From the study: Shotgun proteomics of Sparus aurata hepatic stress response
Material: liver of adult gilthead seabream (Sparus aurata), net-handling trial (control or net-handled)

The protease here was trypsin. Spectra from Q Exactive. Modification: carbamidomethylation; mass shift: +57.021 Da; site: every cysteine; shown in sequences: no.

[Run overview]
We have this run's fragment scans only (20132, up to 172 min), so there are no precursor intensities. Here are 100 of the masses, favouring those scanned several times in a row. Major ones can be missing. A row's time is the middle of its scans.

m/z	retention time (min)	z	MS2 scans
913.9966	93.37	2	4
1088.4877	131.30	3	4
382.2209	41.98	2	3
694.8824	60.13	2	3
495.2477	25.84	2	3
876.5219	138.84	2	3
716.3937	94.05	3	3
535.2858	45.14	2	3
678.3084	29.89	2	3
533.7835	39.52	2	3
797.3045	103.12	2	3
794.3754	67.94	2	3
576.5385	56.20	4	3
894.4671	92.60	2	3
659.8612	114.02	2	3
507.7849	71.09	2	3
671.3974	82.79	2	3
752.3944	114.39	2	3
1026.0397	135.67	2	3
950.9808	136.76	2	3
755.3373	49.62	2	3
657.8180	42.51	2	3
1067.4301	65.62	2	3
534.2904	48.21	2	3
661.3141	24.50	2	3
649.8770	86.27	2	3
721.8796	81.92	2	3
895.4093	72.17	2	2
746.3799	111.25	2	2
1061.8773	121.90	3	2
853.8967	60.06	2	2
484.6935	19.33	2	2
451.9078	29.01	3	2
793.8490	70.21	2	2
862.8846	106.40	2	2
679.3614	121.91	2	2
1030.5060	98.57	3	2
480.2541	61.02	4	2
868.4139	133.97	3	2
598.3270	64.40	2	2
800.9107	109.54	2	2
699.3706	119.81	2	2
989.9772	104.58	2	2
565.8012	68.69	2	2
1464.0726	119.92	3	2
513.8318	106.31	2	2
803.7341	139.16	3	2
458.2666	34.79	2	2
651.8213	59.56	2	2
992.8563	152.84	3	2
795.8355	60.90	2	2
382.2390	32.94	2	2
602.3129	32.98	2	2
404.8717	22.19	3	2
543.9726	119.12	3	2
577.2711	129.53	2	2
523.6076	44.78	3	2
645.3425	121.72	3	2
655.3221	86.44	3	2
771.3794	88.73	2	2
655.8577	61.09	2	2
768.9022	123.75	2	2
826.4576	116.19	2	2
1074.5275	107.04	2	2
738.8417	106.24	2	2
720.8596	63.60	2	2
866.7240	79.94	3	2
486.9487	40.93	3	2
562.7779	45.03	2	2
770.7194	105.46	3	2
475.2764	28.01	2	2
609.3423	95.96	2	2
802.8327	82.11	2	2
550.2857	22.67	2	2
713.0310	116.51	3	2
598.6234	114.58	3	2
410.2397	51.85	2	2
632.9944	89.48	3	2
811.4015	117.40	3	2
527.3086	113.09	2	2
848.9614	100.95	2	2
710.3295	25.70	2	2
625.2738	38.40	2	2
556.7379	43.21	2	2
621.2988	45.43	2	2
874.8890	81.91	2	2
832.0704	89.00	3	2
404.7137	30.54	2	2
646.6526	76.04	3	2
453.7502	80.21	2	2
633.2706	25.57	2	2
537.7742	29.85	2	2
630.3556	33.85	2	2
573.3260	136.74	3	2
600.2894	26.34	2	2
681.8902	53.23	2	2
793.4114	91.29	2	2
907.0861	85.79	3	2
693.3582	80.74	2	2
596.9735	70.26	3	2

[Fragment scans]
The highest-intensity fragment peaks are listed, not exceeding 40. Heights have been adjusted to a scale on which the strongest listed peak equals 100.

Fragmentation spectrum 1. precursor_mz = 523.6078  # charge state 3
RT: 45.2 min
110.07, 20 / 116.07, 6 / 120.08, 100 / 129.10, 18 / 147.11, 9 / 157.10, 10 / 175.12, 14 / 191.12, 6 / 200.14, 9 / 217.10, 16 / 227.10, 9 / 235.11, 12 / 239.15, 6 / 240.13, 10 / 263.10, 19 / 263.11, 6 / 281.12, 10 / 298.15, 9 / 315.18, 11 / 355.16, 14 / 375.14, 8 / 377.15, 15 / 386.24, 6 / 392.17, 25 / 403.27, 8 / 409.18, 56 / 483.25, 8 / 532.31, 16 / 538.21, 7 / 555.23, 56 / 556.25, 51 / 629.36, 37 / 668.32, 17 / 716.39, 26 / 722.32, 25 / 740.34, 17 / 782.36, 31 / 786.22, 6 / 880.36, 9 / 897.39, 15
Fragment annotation: 147.11 = y(1); 403.27 = y(3); 532.31 = y(4); 629.36 = y(5); 315.18 = y(5)²⁺; 716.39 = y(6); 281.12 = b(2); 409.18 = b(3); 556.25 = b(4); 740.34 = b(6); 129.10 = y(1)-H2O; 386.24 = y(3)-NH3; 263.11 = b(2)-H2O; 722.32 = b(6)-H2O; 116.07 = a(1); 227.10 = internal-PE; 355.16 = internal-PEQ; 483.25 = internal-PEQK; 110.07 = imm. H; 120.08 = imm. F
Assignment: [+42.0106]-THQFPSLSPEQKK (very strong, 99%)
Source protein: Fructose-bisphosphate aldolase B (aldob, P53447)

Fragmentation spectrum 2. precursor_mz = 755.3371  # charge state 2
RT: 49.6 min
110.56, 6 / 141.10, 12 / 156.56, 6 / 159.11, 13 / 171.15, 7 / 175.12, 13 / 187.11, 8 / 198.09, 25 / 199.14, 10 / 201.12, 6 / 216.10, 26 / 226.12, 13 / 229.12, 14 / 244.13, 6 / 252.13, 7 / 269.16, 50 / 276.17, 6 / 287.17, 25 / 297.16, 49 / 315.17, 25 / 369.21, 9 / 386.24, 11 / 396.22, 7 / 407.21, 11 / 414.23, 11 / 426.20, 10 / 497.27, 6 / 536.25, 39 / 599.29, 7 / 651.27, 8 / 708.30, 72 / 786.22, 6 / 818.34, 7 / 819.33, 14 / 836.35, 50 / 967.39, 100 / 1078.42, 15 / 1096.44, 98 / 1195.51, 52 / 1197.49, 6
Fragment annotation: 175.12 = y(1); 276.17 = y(2); 407.21 = y(3); 536.25 = y(4); 651.27 = y(5); 708.30 = y(6); 836.35 = y(7); 967.39 = y(8); 1096.44 = y(9); 1195.51 = y(10); 216.10 = b(3); 315.17 = b(4); 414.23 = b(5); 818.34 = y(7)-H2O; 819.33 = y(7)-NH3; 1078.42 = y(9)-H2O; 198.09 = b(3)-H2O; 297.16 = b(4)-H2O; 396.22 = b(5)-H2O; 287.17 = a(4); 386.24 = a(5); 159.11 = internal-SV-CO; 171.15 = internal-VV-CO; 187.11 = internal-SV; 199.14 = internal-VV; 201.12 = internal-VE-CO; 226.12 = internal-GSV-H2O; 229.12 = internal-VE; 244.13 = internal-GSV
Assignment: AGSVVEMQGDEMTR (very strong, 99%)
Source protein: Isocitrate dehydrogenase [NADP] (IDH1, A0A671YFF8)

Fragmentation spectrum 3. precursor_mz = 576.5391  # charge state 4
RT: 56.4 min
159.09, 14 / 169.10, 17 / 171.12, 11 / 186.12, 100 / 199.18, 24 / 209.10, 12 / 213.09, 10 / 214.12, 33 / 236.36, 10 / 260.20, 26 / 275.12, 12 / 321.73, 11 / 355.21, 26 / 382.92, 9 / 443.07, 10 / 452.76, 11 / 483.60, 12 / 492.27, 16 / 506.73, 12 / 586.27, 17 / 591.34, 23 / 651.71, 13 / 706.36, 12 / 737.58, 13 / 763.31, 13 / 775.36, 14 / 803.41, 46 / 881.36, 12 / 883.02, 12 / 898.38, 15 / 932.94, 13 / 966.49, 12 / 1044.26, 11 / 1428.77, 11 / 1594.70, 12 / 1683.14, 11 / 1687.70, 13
Fragment annotation: 355.21 = y(3); 492.27 = y(4); 591.34 = y(5); 706.36 = y(6); 803.41 = y(7); 966.49 = y(8); 214.12 = b(2); 186.12 = a(2); 209.10 = internal-HA; 213.09 = internal-PD; 275.12 = internal-HH; 586.27 = internal-PDVHH; 159.09 = imm. W
Assignment: NVIIWGNHSSTQYPDVHHAK (strong, 90%)
Source protein: Malate dehydrogenase (MDH1, A0A671TE49)

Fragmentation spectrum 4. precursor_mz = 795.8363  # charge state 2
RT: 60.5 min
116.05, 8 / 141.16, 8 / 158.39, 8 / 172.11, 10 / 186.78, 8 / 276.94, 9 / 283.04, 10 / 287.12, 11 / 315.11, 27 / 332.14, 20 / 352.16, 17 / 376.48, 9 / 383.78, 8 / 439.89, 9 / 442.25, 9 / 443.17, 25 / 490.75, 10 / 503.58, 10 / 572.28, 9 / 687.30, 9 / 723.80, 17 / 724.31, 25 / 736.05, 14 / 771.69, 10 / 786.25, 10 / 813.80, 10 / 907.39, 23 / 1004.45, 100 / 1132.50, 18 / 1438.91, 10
Fragment annotation: 572.28 = y(4); 687.30 = y(5); 907.39 = y(7); 1004.45 = y(8); 1132.50 = y(9); 723.80 = y(12)²⁺; 315.11 = internal-PGC; 443.17 = internal-PGCQ; 724.31 = y(12)²⁺ 13C
Assignment: GSPGCQPGYDFYSR (strong, 90%)
Source protein: Phenazine biosynthesis like protein domain containing (PBLD, A0A671YQH4)

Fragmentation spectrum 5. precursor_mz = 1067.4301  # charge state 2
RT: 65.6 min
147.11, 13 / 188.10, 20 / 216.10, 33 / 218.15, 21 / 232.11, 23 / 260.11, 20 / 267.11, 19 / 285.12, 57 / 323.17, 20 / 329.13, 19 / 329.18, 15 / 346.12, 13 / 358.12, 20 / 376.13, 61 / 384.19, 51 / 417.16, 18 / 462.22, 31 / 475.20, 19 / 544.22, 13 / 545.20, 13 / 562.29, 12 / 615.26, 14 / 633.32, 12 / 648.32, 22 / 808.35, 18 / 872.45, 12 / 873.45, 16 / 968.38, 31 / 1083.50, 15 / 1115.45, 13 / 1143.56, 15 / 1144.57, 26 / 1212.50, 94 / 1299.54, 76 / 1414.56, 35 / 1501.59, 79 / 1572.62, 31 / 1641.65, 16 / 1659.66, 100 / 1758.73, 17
Fragment annotation: 147.11 = y(1); 218.15 = y(2); 462.22 = y(4); 648.32 = y(6); 808.35 = y(7); 968.38 = y(8); 1115.45 = y(9); 1212.50 = y(10); 1299.54 = y(11); 1414.56 = y(12); 1501.59 = y(13); 1572.62 = y(14); 1659.66 = y(15); 1758.73 = y(16); 216.10 = b(2); 376.13 = b(3); 475.20 = b(4); 329.18 = y(3)-H2O; 1641.65 = y(15)-H2O; 358.12 = b(3)-H2O; 544.22 = b(5)-H2O; 545.20 = b(5)-NH3; 615.26 = b(6)-H2O; 188.10 = a(2); 232.11 = internal-CV-CO; 260.11 = internal-CV
Assignment: NTCVSASDSPFCCSVDEAK (very strong, 99%)
Source protein: inorganic diphosphatase (PPA1, A0A671XX14)

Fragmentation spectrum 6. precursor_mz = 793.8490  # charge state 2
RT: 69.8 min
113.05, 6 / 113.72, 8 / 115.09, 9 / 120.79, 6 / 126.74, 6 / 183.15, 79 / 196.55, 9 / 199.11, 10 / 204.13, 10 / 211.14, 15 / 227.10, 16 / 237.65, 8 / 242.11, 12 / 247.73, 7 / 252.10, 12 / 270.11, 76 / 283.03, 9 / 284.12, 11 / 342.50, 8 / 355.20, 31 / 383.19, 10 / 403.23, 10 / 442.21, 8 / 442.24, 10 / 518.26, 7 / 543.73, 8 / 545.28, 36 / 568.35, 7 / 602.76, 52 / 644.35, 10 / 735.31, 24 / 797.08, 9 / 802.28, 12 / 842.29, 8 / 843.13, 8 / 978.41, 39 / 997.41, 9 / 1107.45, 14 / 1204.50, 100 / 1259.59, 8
Fragment annotation: 204.13 = y(2); 403.23 = y(4); 518.26 = y(5); 735.31 = y(7); 978.41 = y(9); 1107.45 = y(10); 1204.50 = y(11); 602.76 = y(11)²⁺; 270.11 = b(3); 383.19 = b(4); 252.10 = b(3)-H2O; 242.11 = a(3); 355.20 = a(4); 183.15 = internal-PI-CO; 199.11 = internal-PE-CO; 211.14 = internal-PI; 227.10 = internal-PE; 284.12 = internal-PEG
Assignment: GDPIPEGWGCDAQGK (very strong, 99%)
Source protein: Uncharacterized oxidoreductase YjmC-like (LOC115587339, A0A671UD72)

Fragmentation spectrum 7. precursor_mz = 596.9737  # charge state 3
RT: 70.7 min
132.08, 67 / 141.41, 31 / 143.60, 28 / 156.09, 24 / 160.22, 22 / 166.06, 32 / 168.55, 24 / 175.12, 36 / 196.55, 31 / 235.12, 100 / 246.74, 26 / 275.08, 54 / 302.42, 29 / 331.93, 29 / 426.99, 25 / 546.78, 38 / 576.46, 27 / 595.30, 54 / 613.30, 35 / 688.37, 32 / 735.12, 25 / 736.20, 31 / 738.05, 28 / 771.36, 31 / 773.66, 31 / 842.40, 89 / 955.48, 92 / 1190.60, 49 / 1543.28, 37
Fragment annotation: 175.12 = y(1); 613.30 = y(5); 771.36 = y(7); 842.40 = y(8); 955.48 = y(9); 546.78 = y(10)²⁺; 595.30 = y(11)²⁺; 275.08 = b(2)
Assignment: NCVILPHIASASYSTR (very strong, 99%)
Source protein: Glyoxylate reductase/hydroxypyruvate reductase (grhprb, A0A671UIE2)

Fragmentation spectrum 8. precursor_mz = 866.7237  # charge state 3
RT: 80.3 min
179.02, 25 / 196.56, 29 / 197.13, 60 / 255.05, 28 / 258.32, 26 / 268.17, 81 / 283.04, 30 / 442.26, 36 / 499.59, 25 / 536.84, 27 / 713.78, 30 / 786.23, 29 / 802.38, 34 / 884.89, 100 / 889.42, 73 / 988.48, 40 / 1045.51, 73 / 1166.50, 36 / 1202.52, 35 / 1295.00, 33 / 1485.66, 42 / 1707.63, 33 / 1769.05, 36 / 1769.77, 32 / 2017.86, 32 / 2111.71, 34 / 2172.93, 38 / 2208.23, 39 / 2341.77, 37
Fragment annotation: 802.38 = y(7); 889.42 = y(8); 988.48 = y(9); 1045.51 = y(10); 1485.66 = y(14); 884.89 = y(17)²⁺; 2172.93 = y(20); 197.13 = b(2); 268.17 = b(3)
Assignment: PVAASMCIGPEGDMHGVSPAECAVR (strong, 90%)
Source protein: Betaine homocysteine methyltransferase (BHMT, Q1KMD2)

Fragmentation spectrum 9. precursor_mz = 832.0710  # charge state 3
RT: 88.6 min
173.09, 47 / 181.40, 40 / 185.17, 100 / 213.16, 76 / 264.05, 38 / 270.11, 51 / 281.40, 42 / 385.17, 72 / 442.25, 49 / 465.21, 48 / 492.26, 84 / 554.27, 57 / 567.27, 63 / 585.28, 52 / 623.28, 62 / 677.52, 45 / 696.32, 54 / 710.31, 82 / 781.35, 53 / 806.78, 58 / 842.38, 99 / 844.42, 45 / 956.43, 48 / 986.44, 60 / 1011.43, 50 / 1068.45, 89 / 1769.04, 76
Fragment annotation: 465.21 = y(4); 623.28 = y(6); 710.31 = y(7); 781.35 = y(8); 1011.43 = y(10); 1068.45 = y(11); 213.16 = b(2); 185.17 = a(2); 385.17 = internal-PATD; 585.28 = internal-PATDLS
Assignment: VIPATDLSEQISTAGTEASGTGNM[+15.9949]K (strong, 85%) / anything else (very weak, 15%)
Source protein: Alpha-1,4 glucan phosphorylase (PYGL, A0A671WEA0)

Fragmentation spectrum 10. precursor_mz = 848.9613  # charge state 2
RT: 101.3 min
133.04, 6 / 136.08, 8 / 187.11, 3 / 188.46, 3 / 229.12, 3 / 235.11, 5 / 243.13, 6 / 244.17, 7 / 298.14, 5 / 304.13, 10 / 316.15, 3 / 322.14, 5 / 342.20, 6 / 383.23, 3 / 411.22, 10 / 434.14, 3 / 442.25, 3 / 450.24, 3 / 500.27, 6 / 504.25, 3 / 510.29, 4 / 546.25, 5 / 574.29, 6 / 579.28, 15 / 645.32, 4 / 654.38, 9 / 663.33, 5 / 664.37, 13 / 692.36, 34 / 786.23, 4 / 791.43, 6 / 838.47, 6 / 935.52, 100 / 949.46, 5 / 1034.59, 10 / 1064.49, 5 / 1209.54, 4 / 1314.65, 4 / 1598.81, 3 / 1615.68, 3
Fragment annotation: 244.17 = y(2); 654.38 = y(6); 838.47 = y(8); 935.52 = y(9); 1034.59 = y(10); 235.11 = b(2); 322.14 = b(3); 663.33 = b(6); 411.22 = y(8)-NH3²⁺; 304.13 = b(3)-H2O; 645.32 = b(6)-H2O; 187.11 = internal-SV; 229.12 = internal-VE; 243.13 = internal-EL; 298.14 = internal-PAE; 316.15 = internal-SVE; 342.20 = internal-VEL; 579.28 = internal-PPSPAE; 136.08 = imm. Y
Assignment: YASVELVPPSPAEIPK (strong, 90%)
Source protein: ATP synthase subunit g (ATP5L, A0A0F6MX16)

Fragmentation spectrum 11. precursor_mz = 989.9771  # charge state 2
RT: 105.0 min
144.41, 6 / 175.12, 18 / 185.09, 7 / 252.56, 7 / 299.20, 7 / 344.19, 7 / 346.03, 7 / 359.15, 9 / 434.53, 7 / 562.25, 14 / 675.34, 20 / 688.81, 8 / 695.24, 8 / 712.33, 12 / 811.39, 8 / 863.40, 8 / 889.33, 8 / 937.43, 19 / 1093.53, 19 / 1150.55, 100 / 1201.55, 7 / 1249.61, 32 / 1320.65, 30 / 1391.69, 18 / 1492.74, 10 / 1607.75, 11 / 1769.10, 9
Fragment annotation: 175.12 = y(1); 562.25 = y(5); 675.34 = y(6); 937.43 = y(8); 1093.53 = y(10); 1150.55 = y(11); 1249.61 = y(12); 1320.65 = y(13); 1391.69 = y(14); 1492.74 = y(15); 1607.75 = y(16); 712.33 = b(9)-H2O; 811.39 = b(10)-H2O; 359.15 = internal-DTAA
Assignment: GTGGVDTAAVGGVFDISNADR (very strong, 99%)
Source protein: creatine kinase (CKB, A0A671XBG1)

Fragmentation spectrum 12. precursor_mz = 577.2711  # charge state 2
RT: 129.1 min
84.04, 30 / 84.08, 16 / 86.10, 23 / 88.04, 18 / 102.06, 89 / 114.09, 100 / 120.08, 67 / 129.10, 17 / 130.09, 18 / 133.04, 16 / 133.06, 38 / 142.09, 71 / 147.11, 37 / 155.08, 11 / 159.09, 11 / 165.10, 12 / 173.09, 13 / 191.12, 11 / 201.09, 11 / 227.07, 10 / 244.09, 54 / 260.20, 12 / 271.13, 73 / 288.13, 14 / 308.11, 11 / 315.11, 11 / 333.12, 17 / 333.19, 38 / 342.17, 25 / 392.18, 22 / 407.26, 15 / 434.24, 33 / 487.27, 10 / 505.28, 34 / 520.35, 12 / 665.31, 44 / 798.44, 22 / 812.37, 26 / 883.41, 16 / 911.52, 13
Fragment annotation: 147.11 = y(1); 333.19 = y(2); 434.24 = y(3); 505.28 = y(4); 665.31 = y(5); 812.37 = y(6); 883.41 = y(7); 142.09 = b(1); 271.13 = b(2); 342.17 = b(3); 129.10 = y(1)-H2O; 130.09 = y(1)-NH3; 487.27 = y(4)-H2O; 114.09 = a(1); 155.08 = internal-AT-H2O; 173.09 = internal-AT; 201.09 = internal-EA; 288.13 = internal-TW; 308.11 = internal-FC; 315.11 = internal-CAT-H2O; 333.12 = internal-CAT; 84.04 = imm. E-H2O; 84.08 = imm. K-NH3; 102.06 = imm. E; 120.08 = imm. F; 133.04 = imm. C(cam); 159.09 = imm. W
Assignment: [+42.0106]-VEAFCATWK (very strong, 99%)
Source protein: Cellular retinoic acid-binding protein 1 (FABP7, A0A671TSV1)

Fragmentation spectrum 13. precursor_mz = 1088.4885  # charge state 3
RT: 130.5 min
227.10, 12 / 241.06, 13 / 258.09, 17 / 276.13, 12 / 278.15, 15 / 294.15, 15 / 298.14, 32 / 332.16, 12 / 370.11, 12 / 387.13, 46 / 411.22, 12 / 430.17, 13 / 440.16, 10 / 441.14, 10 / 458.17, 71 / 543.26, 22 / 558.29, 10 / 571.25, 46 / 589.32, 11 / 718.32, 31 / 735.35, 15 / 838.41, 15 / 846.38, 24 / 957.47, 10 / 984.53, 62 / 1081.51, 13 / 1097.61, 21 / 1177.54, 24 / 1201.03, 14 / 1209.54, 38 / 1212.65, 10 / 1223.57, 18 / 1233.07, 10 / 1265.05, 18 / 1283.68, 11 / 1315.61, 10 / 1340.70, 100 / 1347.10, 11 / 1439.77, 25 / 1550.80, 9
Fragment annotation: 278.15 = y(2); 957.47 = y(8); 1223.57 = y(10); 1209.54 = y(21)²⁺; 1347.10 = y(23)²⁺; 258.09 = b(2); 387.13 = b(3); 458.17 = b(4); 571.25 = b(5); 718.32 = b(6); 846.38 = b(7); 1177.54 = b(10); 838.41 = y(7)-H2O; 1201.03 = y(21)-NH3²⁺; 1265.05 = y(22)-NH3²⁺; 440.16 = b(4)-H2O; 430.17 = a(4); 543.26 = a(5); 227.10 = internal-PE; 276.13 = internal-FQ; 298.14 = internal-PEA; 332.16 = internal-PSF; 411.22 = internal-PEAL; 558.29 = internal-PEALF
Assignment: CPEALFQPSFLGM[+15.9949]ESCGIHETTYNSIMK (strong, 90%)
Source protein: Actin gamma 1 (actb2, A0A671WC55)

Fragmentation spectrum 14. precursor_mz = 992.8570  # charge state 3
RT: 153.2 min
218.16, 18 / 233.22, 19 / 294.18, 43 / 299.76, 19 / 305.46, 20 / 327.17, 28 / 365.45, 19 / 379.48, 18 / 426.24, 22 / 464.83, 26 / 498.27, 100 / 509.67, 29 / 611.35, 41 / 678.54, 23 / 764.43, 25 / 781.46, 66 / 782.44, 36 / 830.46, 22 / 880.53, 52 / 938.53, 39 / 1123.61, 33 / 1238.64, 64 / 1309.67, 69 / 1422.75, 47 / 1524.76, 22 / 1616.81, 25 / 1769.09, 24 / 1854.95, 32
Fragment annotation: 294.18 = y(2); 498.27 = y(4); 611.35 = y(5); 781.46 = y(7); 880.53 = y(8); 1123.61 = y(10); 1238.64 = y(11); 1309.67 = y(12); 1422.75 = y(13); 327.17 = b(4); 426.24 = b(5); 782.44 = b(9); 938.53 = b(11); 764.43 = b(9)-H2O
Assignment: TGPAVATLAGVSEAESLIADNEVAVIGFFK (strong, 90%)
Source protein: Protein disulfide-isomerase (P4HB, A0A671TLY7)

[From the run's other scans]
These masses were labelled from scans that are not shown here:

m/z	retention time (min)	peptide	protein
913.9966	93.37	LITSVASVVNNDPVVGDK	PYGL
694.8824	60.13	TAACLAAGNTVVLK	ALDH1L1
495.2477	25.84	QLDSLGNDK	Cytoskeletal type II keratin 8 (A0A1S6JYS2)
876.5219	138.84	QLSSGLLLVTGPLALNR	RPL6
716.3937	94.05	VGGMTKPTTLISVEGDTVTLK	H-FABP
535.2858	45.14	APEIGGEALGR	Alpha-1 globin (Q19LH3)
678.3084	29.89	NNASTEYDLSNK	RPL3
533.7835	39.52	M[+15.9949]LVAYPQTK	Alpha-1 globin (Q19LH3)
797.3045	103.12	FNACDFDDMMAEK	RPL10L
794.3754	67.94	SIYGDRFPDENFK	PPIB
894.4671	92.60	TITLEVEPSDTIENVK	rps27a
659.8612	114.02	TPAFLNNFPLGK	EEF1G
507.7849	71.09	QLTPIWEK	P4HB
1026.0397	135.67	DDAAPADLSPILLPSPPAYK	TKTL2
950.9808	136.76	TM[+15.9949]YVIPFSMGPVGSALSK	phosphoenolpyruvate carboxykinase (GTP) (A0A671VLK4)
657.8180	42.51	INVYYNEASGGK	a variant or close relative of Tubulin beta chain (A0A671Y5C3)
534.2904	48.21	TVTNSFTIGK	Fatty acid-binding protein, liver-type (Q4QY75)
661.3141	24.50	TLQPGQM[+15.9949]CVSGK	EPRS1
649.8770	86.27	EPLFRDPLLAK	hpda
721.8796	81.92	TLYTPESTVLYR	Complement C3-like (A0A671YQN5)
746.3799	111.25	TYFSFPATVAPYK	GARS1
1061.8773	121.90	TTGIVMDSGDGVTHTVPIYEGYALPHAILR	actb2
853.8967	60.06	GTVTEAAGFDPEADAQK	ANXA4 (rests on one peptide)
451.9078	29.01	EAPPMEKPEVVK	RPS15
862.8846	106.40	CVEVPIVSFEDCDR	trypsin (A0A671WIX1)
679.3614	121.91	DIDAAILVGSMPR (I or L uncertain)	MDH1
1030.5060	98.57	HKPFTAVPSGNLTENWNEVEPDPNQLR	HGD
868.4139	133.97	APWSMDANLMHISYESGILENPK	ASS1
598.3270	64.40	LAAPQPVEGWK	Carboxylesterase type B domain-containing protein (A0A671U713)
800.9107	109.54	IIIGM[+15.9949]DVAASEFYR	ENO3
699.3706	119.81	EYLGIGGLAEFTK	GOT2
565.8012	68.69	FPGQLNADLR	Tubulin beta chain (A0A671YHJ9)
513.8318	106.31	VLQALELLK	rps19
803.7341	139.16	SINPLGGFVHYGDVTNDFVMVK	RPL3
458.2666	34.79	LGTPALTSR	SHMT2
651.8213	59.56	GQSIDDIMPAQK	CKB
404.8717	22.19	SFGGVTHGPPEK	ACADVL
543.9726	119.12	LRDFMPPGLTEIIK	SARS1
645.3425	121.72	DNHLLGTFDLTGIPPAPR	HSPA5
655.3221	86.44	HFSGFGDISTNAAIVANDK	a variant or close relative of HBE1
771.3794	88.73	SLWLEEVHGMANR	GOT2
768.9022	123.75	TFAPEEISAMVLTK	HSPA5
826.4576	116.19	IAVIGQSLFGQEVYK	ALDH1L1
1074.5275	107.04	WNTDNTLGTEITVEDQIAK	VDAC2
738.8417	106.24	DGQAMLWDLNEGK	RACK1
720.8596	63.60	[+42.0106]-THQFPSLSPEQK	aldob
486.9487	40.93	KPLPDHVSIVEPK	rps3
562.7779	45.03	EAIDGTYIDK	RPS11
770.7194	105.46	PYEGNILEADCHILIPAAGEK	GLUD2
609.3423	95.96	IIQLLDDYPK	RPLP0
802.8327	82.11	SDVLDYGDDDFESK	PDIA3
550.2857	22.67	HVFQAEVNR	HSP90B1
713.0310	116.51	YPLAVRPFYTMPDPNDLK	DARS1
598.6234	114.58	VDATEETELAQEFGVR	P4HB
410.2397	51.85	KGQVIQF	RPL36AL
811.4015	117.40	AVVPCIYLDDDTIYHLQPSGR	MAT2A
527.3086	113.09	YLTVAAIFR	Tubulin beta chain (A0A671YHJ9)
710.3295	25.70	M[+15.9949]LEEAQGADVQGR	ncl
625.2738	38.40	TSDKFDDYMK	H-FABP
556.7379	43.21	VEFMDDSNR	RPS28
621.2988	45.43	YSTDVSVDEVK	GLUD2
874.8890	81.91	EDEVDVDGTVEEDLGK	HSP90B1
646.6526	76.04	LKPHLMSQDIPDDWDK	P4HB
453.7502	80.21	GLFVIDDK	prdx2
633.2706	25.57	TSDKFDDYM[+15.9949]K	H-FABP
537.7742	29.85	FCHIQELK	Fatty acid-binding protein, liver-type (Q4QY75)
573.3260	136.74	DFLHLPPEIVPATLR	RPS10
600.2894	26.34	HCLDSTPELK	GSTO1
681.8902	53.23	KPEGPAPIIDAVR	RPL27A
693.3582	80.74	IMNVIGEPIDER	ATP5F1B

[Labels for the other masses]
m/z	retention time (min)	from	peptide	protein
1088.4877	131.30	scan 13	CPEALFQPSFLGM[+15.9949]ESCGIHETTYNSIMK	actb2
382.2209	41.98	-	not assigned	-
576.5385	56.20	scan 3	NVIIWGNHSSTQYPDVHHAK	MDH1
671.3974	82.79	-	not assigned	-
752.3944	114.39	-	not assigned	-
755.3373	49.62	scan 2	AGSVVEMQGDEMTR	IDH1
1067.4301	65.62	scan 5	NTCVSASDSPFCCSVDEAK	PPA1
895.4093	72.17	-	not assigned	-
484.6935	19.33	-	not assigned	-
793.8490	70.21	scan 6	GDPIPEGWGCDAQGK	Uncharacterized oxidoreductase YjmC-like (A0A671UD72)
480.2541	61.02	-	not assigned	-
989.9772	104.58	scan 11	GTGGVDTAAVGGVFDISNADR	CKB
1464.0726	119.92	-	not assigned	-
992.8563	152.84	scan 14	TGPAVATLAGVSEAESLIADNEVAVIGFFK	P4HB
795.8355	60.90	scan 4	GSPGCQPGYDFYSR	PBLD
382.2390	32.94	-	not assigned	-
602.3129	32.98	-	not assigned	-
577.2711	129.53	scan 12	[+42.0106]-VEAFCATWK	FABP7
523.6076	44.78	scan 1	[+42.0106]-THQFPSLSPEQKK	aldob
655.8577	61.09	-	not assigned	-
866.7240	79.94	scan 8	PVAASMCIGPEGDMHGVSPAECAVR	BHMT
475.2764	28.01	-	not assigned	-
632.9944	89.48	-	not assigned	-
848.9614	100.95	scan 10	YASVELVPPSPAEIPK	ATP5L
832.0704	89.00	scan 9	VIPATDLSEQISTAGTEASGTGNM[+15.9949]K	PYGL
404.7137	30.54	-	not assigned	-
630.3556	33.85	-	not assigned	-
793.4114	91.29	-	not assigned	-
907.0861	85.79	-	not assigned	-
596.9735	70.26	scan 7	NCVILPHIASASYSTR	grhprb

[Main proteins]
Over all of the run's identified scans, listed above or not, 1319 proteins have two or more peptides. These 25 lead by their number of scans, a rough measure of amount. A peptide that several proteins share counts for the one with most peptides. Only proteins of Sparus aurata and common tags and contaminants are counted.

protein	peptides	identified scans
Elongation factor 1-alpha (LOC115578802, A0A671YVJ2)	23	130
Actin gamma 1 (actb2, A0A671WC55)	26	124
Complement C3-like (LOC115582874, A0A671YQN5)	78	111
Elongation factor 2 (EEF2, A0A671UK57)	48	103
Protein disulfide-isomerase (P4HB, A0A671TLY7)	35	103
Fatty acid-binding protein, liver-type (Q4QY75)	12	96
Fructose-bisphosphate aldolase B (aldob, P53447)	31	94
Endoplasmic reticulum chaperone BIP (HSPA5, A0A671V0X6)	32	90
Soluble scavenger receptor cysteine-rich domain-containing protein SSC5D (LOC115573554, A0A671VY82)	57	86
Alpha-1,4 glucan phosphorylase (PYGL, A0A671WEA0)	40	84
Protein disulfide-isomerase (PDIA3, A0A671XUZ4)	31	84
Pyruvate carboxylase (PC, A0A671YZ76)	49	82
Cytoskeletal type II keratin 8 (A0A1S6JYS2)	41	80
phosphoenolpyruvate carboxykinase (GTP) (LOC115570473, A0A671VLK4)	35	75
Serotransferrin (Tf, F2YLA1)	30	73
Myosin-9 (MYH9, A0A671YF98)	59	72
Endoplasmin (HSP90B1, A0A671XH81)	42	70
ATP synthase subunit beta (ATP5F1B, A0A671YXY2)	25	68
Bifunctional glutamate/proline--tRNA ligase (EPRS1, A0A671YUF6)	47	61
Ba1 globin, like (HBE1, A0A671UR14)	15	61
Staphylococcal nuclease domain-containing protein (SND1, A0A671Z3A8)	37	60
Betaine homocysteine methyltransferase (BHMT, Q1KMD2)	23	60
Uncharacterized oxidoreductase YjmC-like (LOC115587339, A0A671UD72)	19	60
Transitional endoplasmic reticulum ATPase (VCP, A0A671VWG5)	36	59
Isocitrate dehydrogenase [NADP] (IDH1, A0A671YFF8)	25	58